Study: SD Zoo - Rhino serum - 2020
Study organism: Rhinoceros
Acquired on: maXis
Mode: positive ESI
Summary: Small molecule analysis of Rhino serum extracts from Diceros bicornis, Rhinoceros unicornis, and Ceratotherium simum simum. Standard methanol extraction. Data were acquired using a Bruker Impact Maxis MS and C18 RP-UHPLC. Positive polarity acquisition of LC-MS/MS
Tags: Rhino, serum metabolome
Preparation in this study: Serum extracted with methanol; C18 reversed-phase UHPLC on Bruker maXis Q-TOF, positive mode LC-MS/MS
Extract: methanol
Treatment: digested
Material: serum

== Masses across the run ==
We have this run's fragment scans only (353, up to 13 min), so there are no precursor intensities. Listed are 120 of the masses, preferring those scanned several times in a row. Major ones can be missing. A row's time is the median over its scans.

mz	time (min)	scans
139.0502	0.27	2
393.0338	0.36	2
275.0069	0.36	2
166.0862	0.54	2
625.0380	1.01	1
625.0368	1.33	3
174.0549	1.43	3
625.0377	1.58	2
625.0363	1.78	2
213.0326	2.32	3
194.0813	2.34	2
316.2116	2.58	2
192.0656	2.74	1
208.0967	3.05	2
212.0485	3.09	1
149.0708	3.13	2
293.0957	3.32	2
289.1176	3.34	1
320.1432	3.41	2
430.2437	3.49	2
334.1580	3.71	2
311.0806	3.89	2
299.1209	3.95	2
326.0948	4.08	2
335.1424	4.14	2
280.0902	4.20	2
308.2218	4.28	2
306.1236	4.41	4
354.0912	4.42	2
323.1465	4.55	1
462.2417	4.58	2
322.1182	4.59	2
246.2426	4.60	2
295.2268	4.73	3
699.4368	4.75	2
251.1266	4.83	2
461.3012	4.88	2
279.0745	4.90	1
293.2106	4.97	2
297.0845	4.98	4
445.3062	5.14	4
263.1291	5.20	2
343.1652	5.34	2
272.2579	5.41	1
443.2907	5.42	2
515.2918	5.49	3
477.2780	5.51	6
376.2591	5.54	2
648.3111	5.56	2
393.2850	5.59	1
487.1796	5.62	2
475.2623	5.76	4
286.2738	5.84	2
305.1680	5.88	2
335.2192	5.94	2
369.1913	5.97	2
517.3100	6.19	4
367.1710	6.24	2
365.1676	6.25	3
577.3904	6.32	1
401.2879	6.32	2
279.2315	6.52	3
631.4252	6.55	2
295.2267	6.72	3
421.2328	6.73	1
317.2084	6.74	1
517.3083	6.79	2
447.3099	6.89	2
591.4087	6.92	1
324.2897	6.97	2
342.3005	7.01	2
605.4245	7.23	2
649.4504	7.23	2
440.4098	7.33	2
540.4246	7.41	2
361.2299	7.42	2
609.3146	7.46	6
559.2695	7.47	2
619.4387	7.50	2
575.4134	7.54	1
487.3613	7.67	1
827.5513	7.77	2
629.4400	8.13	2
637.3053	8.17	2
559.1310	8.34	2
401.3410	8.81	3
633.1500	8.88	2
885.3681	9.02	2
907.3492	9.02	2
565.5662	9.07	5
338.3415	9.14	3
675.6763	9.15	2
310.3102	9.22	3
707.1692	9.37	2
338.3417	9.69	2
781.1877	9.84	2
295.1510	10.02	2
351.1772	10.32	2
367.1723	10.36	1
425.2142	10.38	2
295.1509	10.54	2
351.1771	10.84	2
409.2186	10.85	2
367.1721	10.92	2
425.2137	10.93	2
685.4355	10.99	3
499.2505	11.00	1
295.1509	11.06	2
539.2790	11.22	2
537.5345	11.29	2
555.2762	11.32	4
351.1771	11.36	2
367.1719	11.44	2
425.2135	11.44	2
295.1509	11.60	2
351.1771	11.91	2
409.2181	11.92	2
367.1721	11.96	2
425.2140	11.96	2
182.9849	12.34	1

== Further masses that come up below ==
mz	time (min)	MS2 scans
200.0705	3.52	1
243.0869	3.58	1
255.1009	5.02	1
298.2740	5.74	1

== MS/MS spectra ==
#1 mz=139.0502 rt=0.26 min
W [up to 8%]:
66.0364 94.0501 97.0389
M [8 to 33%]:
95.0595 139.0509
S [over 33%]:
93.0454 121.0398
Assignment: Neutral formula C6H6N2O2 ([M+H]+); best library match Urocanic acid, SMILES [nH]1cnc(C=CC(=O)O)c1.
Peak assignments: m/z 139.0509 precursor; m/z 121.0398 C6H5N2O+ (loss of H2O); m/z 97.0389 C4H5N2O+ (loss of C2H2O); m/z 95.0595 C5H7N2+ (loss of CO2); m/z 93.0454 C5H5N2+ (loss of CH2O2)

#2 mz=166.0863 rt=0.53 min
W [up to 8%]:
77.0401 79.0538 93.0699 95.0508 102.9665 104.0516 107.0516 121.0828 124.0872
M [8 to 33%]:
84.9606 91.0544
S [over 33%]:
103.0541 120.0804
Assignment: Putatively Phenylalanine (C9H11NO2, [M+H]+): c1(CC(N)C(=O)O)ccccc1.
Peak assignments: m/z 120.0804 C8H10N+ phenylalanine immonium; m/z 103.0541 C8H7+ (loss of CH5NO2); m/z 93.0699 C7H9+ (*Cc1ccccc1); m/z 91.0544 C7H7+ benzyl/tropylium; m/z 79.0538 C6H7+ (*c1ccccc1)

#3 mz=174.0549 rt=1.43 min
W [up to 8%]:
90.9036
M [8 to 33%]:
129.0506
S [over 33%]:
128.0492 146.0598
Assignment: Tentatively 2-quinolinecarboxylic acid, O=C(O)c1ccc2ccccc2n1 (C10H7NO2, [M+H]+). Estimated probability 0.64.
Peak assignments: m/z 146.0598 C9H8NO+ (loss of CO); m/z 128.0492 C9H6N+ (loss of CH2O2)
Chance of each structure for C10H7NO2 [M+H]+: 2-quinolinecarboxylic acid, O=C(O)c1ccc2ccccc2n1 64%; none of these 36%

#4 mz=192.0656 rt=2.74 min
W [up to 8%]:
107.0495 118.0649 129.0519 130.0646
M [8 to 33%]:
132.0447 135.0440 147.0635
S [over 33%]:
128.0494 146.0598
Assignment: [M+H]+ of C10H9NO3, probably (2-oxo-2,3-dihydro-1H-indol-3-yl)acetic acid, O=C(O)CC1C(O)=Nc2ccccc21. Estimated probability 0.88.
Peak assignments: m/z 146.0598 C9H8NO+ (loss of CH2O2); m/z 135.0440 C8H7O2+ (loss of C2H3NO); m/z 132.0447 C8H6NO+ (*C1C(O)=Nc2ccccc21); m/z 130.0646 C9H8N+ (loss of CH2O3); m/z 128.0494 C9H6N+ (loss of CH2O2 + H2O); m/z 118.0649 C8H8N+ (loss of C2H2O3); m/z 107.0495 C7H7O+ (loss of C3H3NO2)
Chance of each structure for C10H9NO3 [M+H]+: (2-oxo-2,3-dihydro-1H-indol-3-yl)acetic acid, O=C(O)CC1C(O)=Nc2ccccc21 88%; none of these 12%

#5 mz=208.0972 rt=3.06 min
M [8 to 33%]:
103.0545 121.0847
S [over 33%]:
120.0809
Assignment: [M+H]+ of N-acetylphenylalanine (C11H13NO3); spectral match. CC(=O)NC(Cc1ccccc1)C(=O)O.
Peak assignments: m/z 120.0809 C8H10N+ phenylalanine immonium; m/z 103.0545 C8H7+

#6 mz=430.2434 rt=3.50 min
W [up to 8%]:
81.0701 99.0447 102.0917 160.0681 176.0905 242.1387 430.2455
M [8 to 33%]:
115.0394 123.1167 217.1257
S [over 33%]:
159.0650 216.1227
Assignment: [M+H]+ of C21H35NO8, probably COC(=O)CCC(=O)OCCN1C(C)(C)CC(OC(=O)CCC(=O)OC)CC1(C)C. Estimated probability 0.78. Likely class: Carboxylic acids and derivatives.
Peak assignments: m/z 430.2455 precursor; m/z 242.1387 C12H20NO4+; m/z 216.1227 C10H18NO4+; m/z 159.0650 C7H11O4+ (*CCOC(=O)CCC(=O)OC); m/z 123.1167 C9H15+; m/z 115.0394 C5H7O3+ (*C(=O)CCC(=O)OC); m/z 102.0917 C5H12NO+; m/z 99.0447 C5H7O2+
Chance of each structure for C21H35NO8 [M+H]+: COC(=O)CCC(=O)OCCN1C(C)(C)CC(OC(=O)CCC(=O)OC)CC1(C)C 78%; none of these 22%

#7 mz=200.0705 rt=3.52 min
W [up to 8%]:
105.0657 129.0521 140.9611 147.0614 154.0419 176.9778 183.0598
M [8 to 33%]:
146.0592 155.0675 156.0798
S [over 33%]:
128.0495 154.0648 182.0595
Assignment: [M+H]+ of C12H9NO2, probably 3-quinolin-2-ylprop-2-enoic acid, O=C(O)C=Cc1ccc2ccccc2n1. Estimated probability 0.74.
Peak assignments: m/z 182.0595 C12H8NO+ (loss of H2O); m/z 154.0648 C11H8N+ (loss of CH2O2); m/z 146.0592 C9H8NO+ (loss of C3H2O); m/z 128.0495 C9H6N+ (*c1ccc2ccccc2n1)
Chance of each structure for C12H9NO2 [M+H]+: 3-quinolin-2-ylprop-2-enoic acid, O=C(O)C=Cc1ccc2ccccc2n1 74%; none of these 26%

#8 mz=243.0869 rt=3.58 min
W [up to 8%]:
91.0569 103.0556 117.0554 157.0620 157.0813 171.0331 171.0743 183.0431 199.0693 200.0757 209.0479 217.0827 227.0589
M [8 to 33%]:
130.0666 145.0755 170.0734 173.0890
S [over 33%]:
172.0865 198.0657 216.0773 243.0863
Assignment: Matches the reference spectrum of lumichrome. Formula C12H10N4O2, ion [M+H]+, structure Cc1cc2nc3[nH]c(=O)[nH]c(=O)c3nc2cc1C.
Peak assignments: m/z 243.0863 precursor; m/z 216.0773 C11H10N3O2+ (loss of HCN); m/z 198.0657 C11H8N3O+ (loss of CH3NO); m/z 172.0865 C10H10N3+ (loss of C2HNO2); m/z 145.0755 C9H9N2+ (loss of C3H2N2O2)

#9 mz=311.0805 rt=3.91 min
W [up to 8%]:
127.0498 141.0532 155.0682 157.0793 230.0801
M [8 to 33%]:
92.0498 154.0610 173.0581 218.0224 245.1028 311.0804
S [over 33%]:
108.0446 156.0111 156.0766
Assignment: [M+H]+ of C12H14N4O4S, probably Sulfadimethoxine, COc1cc(NS(=O)(=O)c2ccc(N)cc2)nc(OC)n1. Estimated probability 0.79. Likely class: Benzene and substituted derivatives.
Peak assignments: m/z 311.0804 precursor; m/z 245.1028 C12H13N4O2+ (loss of H2O2S); m/z 218.0224 C6H8N3O4S+ (*S(=O)(=O)Nc1cc(OC)nc(OC)n1); m/z 156.0766 C6H10N3O2+ (*Nc1cc(OC)nc(OC)n1); m/z 156.0111 C6H6NO2S+ (*S(=O)(=O)c1ccc(N)cc1); m/z 154.0610 C6H8N3O2+ (*Nc1cc(OC)nc(OC)n1); m/z 108.0446 C6H6NO+; m/z 92.0498 C6H6N+ (*c1ccc(N)cc1)
Chance of each structure for C12H14N4O4S [M+H]+: Sulfadimethoxine, COc1cc(NS(=O)(=O)c2ccc(N)cc2)nc(OC)n1 79%; sulphamoprine, COc1cc(OC)nc(NS(=O)(=O)c2ccc(N)cc2)n1 9%; Sulfadoxine, COc1ncnc(NS(=O)(=O)c2ccc(N)cc2)c1OC 5%; none of these 7%

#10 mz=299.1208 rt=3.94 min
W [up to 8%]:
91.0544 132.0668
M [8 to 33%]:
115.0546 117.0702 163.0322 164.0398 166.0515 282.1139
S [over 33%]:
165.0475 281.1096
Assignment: Tentatively Cc1ccc2nc(SCC(C)(O)c3ccccc3)[nH]c2c1 (C17H18N2OS, [M+H]+). Estimated probability 0.64.
Peak assignments: m/z 165.0475 C8H9N2S+; m/z 164.0398 C8H8N2S+•; m/z 163.0322 C8H7N2S+; m/z 117.0702 C9H9+; m/z 115.0546 C9H7+
Chance of each structure for C17H18N2OS [M+H]+: Cc1ccc2nc(SCC(C)(O)c3ccccc3)[nH]c2c1 64%; none of these 36%

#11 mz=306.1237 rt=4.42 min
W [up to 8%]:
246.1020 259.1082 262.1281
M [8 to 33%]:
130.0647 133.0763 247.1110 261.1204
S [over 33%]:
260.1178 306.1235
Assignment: C18H16N3O2+; most likely C18H15N3O2 as [M+H]+. No structure assigned. Estimated probability 0.99.
Peak assignments: m/z 306.1235 precursor; m/z 260.1178 C17H14N3+ (loss of CH2O2); m/z 133.0763 C8H9N2+; m/z 130.0647 C9H8N+

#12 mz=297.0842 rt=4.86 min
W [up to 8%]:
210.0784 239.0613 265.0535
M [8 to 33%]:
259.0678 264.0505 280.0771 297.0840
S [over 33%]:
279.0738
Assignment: Neutral formula C14H11F3N2O2 ([M+H]+); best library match Flunixin, SMILES Cc1c(Nc2ncccc2C(=O)O)cccc1C(F)(F)F.
Peak assignments: m/z 297.0840 precursor; m/z 279.0738 C14H10F3N2O+ (loss of H2O); m/z 264.0505 C13H7F3N2O+•; m/z 259.0678 C14H9F2N2O+

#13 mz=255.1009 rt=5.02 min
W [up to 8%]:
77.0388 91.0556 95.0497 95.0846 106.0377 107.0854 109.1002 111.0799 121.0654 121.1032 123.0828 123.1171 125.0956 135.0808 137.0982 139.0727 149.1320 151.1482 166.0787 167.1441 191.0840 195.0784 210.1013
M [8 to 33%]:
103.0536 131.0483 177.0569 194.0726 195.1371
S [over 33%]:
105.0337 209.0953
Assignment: Ketoprofen, CC(C(=O)O)c1cccc(C(=O)c2ccccc2)c1; C16H14O3, [M+H]+. No standard was run. Estimated probability 0.99. Likely class: Benzene and substituted derivatives.
Peak assignments: m/z 209.0953 C15H13O+ (loss of CH2O2); m/z 194.0726 C14H10O+•; m/z 135.0808 C9H11O+; m/z 131.0483 C9H7O+; m/z 107.0854 C8H11+; m/z 105.0337 C7H5O+ benzoyl; m/z 103.0536 C8H7+; m/z 95.0497 C6H7O+; m/z 77.0388 C6H5+ phenyl
Chance of each structure for C16H14O3 [M+H]+: Ketoprofen, CC(C(=O)O)c1cccc(C(=O)c2ccccc2)c1 99%; none of these 1%

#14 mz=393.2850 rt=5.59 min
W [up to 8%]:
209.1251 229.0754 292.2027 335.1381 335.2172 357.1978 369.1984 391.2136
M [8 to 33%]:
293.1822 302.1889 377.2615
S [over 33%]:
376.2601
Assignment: Tentatively CC(C)(C)C(=O)Nc1cc(NC(=O)C(C)(C)C)cc(NC(=O)C(C)(C)C)c1 (C21H33N3O3, [M+NH4]+). Estimated probability 0.65.
Peak assignments: m/z 376.2601 C21H34N3O3+ (loss of NH3); m/z 292.2027 C16H26N3O2+
Chance of each structure for C21H33N3O3 [M+NH4]+: CC(C)(C)C(=O)Nc1cc(NC(=O)C(C)(C)C)cc(NC(=O)C(C)(C)C)c1 65%; N-[3,5-bis(2-methylbutanoylamino)phenyl]-2-methylbutanamide, CCC(C)C(=O)Nc1cc(NC(=O)C(C)CC)cc(NC(=O)C(C)CC)c1 5%; none of these 30%

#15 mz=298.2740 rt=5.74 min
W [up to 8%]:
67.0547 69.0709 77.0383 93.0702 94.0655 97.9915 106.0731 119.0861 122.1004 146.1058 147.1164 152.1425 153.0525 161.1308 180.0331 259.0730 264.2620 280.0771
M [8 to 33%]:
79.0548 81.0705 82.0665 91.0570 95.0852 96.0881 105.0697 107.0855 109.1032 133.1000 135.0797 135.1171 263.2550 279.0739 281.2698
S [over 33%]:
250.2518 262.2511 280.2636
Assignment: Tentatively the lipid SPB 18:2;O2 (C18H35NO2, [M+H]+). A better scan would help confirm this. Estimated probability 0.66.
Peak assignments: m/z 280.2636 C18H34NO+ (loss of H2O); m/z 152.1425 C10H18N+; m/z 147.1164 C11H15+; m/z 135.1171 C10H15+; m/z 135.0797 C9H11O+; m/z 119.0861 C9H11+; m/z 107.0855 C8H11+; m/z 105.0697 C8H9+; m/z 95.0852 C7H11+; m/z 94.0655 C6H8N+; m/z 93.0702 C7H9+; m/z 81.0705 C6H9+; m/z 79.0548 C6H7+; m/z 77.0383 C6H5+; m/z 67.0547 C5H7+

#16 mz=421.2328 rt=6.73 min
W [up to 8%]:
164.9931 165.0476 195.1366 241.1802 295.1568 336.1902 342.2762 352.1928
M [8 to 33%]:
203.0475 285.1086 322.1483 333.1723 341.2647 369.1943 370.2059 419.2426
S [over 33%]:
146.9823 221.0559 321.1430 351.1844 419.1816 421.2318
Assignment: Tentatively Tri(butoxyethyl)phosphate, CCCCOCCOP(=O)(OCCOCCCC)OCCOCCCC (C18H39O7P, [M+Na]+). Estimated probability 0.64.
Peak assignments: m/z 421.2318 precursor; m/z 321.1430 C12H27NaO6P+; m/z 241.1802 C14H25O3+; m/z 221.0559 C6H15NaO5P+; m/z 195.1366 C10H20NaO2+; m/z 164.9931 C2H7NaO5P+; m/z 146.9823 C2H5NaO4P+
Chance of each structure for C18H39O7P [M+Na]+: Tri(butoxyethyl)phosphate, CCCCOCCOP(=O)(OCCOCCCC)OCCOCCCC 68%; none of these 32%

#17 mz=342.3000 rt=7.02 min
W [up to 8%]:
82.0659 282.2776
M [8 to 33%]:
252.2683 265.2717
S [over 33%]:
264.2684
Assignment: Probably Cer 20:1;O2, C20H39NO3, as [M+H]+. Estimated probability 0.79.
Peak assignments: m/z 264.2684 C18H34N+ (loss of C2H6O3); m/z 252.2683 C17H34N+ (loss of C3H6O3)

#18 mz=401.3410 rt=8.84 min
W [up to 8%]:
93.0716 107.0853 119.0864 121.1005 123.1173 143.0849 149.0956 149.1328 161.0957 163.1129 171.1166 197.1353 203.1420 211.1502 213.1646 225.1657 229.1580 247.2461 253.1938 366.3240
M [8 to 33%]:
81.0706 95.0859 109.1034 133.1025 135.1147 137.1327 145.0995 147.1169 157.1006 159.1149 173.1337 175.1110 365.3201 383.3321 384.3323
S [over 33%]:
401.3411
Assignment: C27H45O2+; most likely C27H44O2 as [M+H]+. No structure assigned. Estimated probability 0.94. Likely class: Steroids and steroid derivatives.
Peak assignments: m/z 401.3411 precursor; m/z 383.3321 C27H43O+ (loss of H2O); m/z 365.3201 C27H41+ (loss of 2 H2O); m/z 229.1580 C16H21O+; m/z 213.1646 C16H21+; m/z 175.1110 C12H15O+; m/z 171.1166 C13H15+; m/z 161.0957 C11H13O+; m/z 157.1006 C12H13+; m/z 149.1328 C11H17+; m/z 149.0956 C10H13O+; m/z 147.1169 C11H15+; m/z 143.0849 C11H11+; m/z 137.1327 C10H17+; m/z 123.1173 C9H15+; m/z 121.1005 C9H13+; m/z 119.0864 C9H11+; m/z 107.0853 C8H11+; m/z 95.0859 C7H11+; m/z 81.0706 C6H9+

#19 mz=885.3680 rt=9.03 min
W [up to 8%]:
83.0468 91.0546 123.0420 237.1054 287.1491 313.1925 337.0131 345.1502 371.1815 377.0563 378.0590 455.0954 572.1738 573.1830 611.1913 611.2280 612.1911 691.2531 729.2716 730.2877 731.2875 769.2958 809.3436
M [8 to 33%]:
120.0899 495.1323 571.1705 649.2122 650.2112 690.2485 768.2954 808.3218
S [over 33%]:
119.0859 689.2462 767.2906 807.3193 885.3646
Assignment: Tentatively CC(C)(c1ccccc1)c1ccc(OP2(=O)OCC3(CO2)COP(=O)(Oc2ccc(C(C)(C)c4ccccc4)cc2C(C)(C)c2ccccc2)OC3)c(C(C)(C)c2ccccc2)c1 (C53H58O8P2, [M+H]+). Estimated probability 0.54.
Peak assignments: m/z 885.3646 precursor; m/z 807.3193 C47H53O8P2+ (loss of C6H6); m/z 689.2462 C45H38O5P+; m/z 611.1913 C39H33O3P2+; m/z 573.1830 C36H30O5P+; m/z 495.1323 C23H29O8P2+; m/z 455.0954 C27H21O3P2+; m/z 313.1925 C17H30O3P+; m/z 119.0859 C9H11+; m/z 91.0546 C7H7+
Chance of each structure for C53H58O8P2 [M+H]+: CC(C)(c1ccccc1)c1ccc(OP2(=O)OCC3(CO2)COP(=O)(Oc2ccc(C(C)(C)c4ccccc4)cc2C(C)(C)c2ccccc2)OC3)c(C(C)(C)c2ccccc2)c1 54%; none of these 46%

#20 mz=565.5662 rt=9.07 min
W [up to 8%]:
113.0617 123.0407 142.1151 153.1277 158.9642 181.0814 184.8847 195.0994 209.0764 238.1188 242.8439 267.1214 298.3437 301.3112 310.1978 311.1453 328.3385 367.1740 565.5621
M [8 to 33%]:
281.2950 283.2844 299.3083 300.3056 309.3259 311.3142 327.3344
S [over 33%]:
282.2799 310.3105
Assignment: [M+H]+ of C36H72N2O2; probably N-[2-(hexadecanoylamino)ethyl]octadecanamide, CCCCCCCCCCCCCCCCCC(=O)NCCNC(=O)CCCCCCCCCCCCCCC or a near isomer. A better scan would help confirm this. Estimated probability 0.74.
Peak assignments: m/z 565.5621 precursor; m/z 310.3105 C20H40NO+; m/z 309.3259 C20H41N2+; m/z 282.2799 C18H36NO+; m/z 281.2950 C18H37N2+

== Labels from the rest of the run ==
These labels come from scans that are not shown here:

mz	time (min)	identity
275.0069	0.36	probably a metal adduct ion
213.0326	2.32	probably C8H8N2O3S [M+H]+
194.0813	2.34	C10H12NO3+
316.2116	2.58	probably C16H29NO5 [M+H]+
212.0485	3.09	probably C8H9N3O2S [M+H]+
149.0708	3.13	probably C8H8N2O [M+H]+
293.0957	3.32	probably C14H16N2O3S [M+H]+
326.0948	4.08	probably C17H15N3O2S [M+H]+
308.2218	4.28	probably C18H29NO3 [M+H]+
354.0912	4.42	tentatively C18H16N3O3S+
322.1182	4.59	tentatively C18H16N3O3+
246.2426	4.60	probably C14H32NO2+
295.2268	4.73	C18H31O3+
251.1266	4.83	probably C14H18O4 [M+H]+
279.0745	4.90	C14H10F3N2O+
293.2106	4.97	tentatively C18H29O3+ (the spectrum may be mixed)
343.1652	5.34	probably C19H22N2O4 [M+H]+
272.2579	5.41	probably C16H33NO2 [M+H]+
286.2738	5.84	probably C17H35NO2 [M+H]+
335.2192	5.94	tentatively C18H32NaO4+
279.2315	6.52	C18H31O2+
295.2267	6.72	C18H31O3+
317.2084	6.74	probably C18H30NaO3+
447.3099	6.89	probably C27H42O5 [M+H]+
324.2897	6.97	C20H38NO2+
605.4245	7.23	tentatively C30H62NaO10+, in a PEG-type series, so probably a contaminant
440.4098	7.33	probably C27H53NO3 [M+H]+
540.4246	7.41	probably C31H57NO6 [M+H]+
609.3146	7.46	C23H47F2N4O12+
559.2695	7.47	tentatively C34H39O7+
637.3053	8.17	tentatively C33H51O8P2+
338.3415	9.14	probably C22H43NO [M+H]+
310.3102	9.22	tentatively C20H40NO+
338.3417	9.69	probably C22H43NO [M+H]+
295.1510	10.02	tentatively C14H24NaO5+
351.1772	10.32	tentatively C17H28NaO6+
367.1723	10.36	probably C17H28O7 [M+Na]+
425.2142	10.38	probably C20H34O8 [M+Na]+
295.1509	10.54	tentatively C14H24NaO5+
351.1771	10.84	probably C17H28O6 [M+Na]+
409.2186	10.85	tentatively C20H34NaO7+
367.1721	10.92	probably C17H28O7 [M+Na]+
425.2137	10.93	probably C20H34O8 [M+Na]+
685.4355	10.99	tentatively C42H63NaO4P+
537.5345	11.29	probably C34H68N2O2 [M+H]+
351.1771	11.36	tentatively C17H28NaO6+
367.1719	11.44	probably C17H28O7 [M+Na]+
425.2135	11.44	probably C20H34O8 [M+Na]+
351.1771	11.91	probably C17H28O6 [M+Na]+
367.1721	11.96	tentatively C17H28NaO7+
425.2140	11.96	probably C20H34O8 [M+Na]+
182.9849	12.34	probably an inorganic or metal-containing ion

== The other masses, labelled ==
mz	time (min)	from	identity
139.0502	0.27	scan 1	putatively Urocanic acid, C6H6N2O2 [M+H]+
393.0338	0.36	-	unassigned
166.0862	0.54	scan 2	putatively Phenylalanine, C9H11NO2 [M+H]+
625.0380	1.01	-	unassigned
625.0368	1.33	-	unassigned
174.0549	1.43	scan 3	tentatively 2-quinolinecarboxylic acid, C10H7NO2 [M+H]+
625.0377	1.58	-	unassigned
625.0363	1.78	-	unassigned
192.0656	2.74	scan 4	likely (2-oxo-2,3-dihydro-1H-indol-3-yl)acetic acid, C10H9NO3 [M+H]+
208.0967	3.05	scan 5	putatively N-acetylphenylalanine, C11H13NO3 [M+H]+
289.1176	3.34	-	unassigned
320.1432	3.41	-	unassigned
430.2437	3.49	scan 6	likely COC(=O)CCC(=O)OCCN1C(C)(C)CC(OC(=O)CCC(=O)OC)CC1(C)C, C21H35NO8 [M+H]+, usually a lab contaminant
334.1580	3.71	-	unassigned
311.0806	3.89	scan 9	likely Sulfadimethoxine, C12H14N4O4S [M+H]+, often an added standard
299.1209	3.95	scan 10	tentatively Cc1ccc2nc(SCC(C)(O)c3ccccc3)[nH]c2c1, C17H18N2OS [M+H]+
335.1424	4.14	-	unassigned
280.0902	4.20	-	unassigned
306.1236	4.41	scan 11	probably C18H15N3O2 [M+H]+
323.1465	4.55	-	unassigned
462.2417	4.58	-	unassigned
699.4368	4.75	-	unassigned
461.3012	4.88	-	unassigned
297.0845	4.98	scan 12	putatively Flunixin, C14H11F3N2O2 [M+H]+
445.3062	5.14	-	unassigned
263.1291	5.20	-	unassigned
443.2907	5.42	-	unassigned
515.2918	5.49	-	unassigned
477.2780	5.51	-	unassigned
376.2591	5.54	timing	probably [M+H]+ of the molecule that gives 393.2850 (C21H33N3O3), usually a lab contaminant
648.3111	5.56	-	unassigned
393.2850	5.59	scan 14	tentatively CC(C)(C)C(=O)Nc1cc(NC(=O)C(C)(C)C)cc(NC(=O)C(C)(C)C)c1, C21H33N3O3 [M+NH4]+, usually a lab contaminant
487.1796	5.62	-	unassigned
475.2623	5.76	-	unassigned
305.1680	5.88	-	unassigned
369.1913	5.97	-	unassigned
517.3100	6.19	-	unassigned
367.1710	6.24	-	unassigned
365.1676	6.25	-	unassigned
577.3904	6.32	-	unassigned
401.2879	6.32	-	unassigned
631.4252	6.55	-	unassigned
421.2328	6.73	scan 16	tentatively Tri(butoxyethyl)phosphate, C18H39O7P [M+Na]+, usually a lab contaminant
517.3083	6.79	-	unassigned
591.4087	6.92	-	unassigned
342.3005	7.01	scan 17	likely Cer 20:1;O2, C20H39NO3 [M+H]+
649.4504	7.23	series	likely an ethoxylated polymer, one of a series with steps of C2H4O
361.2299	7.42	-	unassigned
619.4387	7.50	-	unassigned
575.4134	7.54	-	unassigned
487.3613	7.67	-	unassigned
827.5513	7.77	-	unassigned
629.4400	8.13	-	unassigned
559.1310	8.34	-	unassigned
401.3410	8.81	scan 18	probably C27H44O2 [M+H]+
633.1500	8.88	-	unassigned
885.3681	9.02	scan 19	tentatively CC(C)(c1ccccc1)c1ccc(OP2(=O)OCC3(CO2)COP(=O)(Oc2ccc(C(C)(C)c4ccccc4)cc2C(C)(C)c2ccccc2)OC3)c(C(C)(C)c2ccccc2)c1, C53H58O8P2 [M+H]+, usually a lab contaminant
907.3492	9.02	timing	probably [M+Na]+ of the molecule that gives 885.3681 (C53H58O8P2), usually a lab contaminant
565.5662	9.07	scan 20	likely N-[2-(hexadecanoylamino)ethyl]octadecanamide or an isomer, C36H72N2O2 [M+H]+, usually a lab contaminant
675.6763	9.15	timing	probably [2M+H]+ of the molecule that gives 338.3415 (C22H43NO)
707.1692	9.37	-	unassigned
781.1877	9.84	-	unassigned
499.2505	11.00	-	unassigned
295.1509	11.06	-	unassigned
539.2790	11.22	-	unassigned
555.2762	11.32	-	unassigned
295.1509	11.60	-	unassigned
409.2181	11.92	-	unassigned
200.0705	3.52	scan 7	likely 3-quinolin-2-ylprop-2-enoic acid, C12H9NO2 [M+H]+
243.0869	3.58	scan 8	putatively lumichrome, C12H10N4O2 [M+H]+
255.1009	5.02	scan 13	Ketoprofen, C16H14O3 [M+H]+
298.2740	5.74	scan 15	tentatively SPB 18:2;O2, C18H35NO2 [M+H]+

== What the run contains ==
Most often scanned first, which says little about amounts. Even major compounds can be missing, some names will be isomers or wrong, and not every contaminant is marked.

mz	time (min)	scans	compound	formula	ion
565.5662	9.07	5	likely N-[2-(hexadecanoylamino)ethyl]octadecanamide or an isomer, usually a lab contaminant	C36H72N2O2	[M+H]+
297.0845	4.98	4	putatively Flunixin	C14H11F3N2O2	[M+H]+
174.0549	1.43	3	tentatively 2-quinolinecarboxylic acid	C10H7NO2	[M+H]+
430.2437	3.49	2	likely COC(=O)CCC(=O)OCCN1C(C)(C)CC(OC(=O)CCC(=O)OC)CC1(C)C, usually a lab contaminant	C21H35NO8	[M+H]+
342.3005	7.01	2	likely Cer 20:1;O2	C20H39NO3	[M+H]+
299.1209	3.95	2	tentatively Cc1ccc2nc(SCC(C)(O)c3ccccc3)[nH]c2c1	C17H18N2OS	[M+H]+
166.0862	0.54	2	putatively Phenylalanine	C9H11NO2	[M+H]+
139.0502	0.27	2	putatively Urocanic acid	C6H6N2O2	[M+H]+
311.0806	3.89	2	likely Sulfadimethoxine, often an added standard	C12H14N4O4S	[M+H]+
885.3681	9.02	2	tentatively CC(C)(c1ccccc1)c1ccc(OP2(=O)OCC3(CO2)COP(=O)(Oc2ccc(C(C)(C)c4ccccc4)cc2C(C)(C)c2ccccc2)OC3)c(C(C)(C)c2ccccc2)c1, usually a lab contaminant	C53H58O8P2	[M+H]+
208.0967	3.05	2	putatively N-acetylphenylalanine	C11H13NO3	[M+H]+
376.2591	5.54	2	tentatively CC(C)(C)C(=O)Nc1cc(NC(=O)C(C)(C)C)cc(NC(=O)C(C)(C)C)c1, usually a lab contaminant	C21H33N3O3	probably [M+H]+
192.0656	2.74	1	likely (2-oxo-2,3-dihydro-1H-indol-3-yl)acetic acid	C10H9NO3	[M+H]+
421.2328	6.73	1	tentatively Tri(butoxyethyl)phosphate, usually a lab contaminant	C18H39O7P	[M+Na]+
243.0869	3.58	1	putatively lumichrome	C12H10N4O2	[M+H]+
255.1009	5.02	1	Ketoprofen	C16H14O3	[M+H]+
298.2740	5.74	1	tentatively SPB 18:2;O2	C18H35NO2	[M+H]+
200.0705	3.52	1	likely 3-quinolin-2-ylprop-2-enoic acid	C12H9NO2	[M+H]+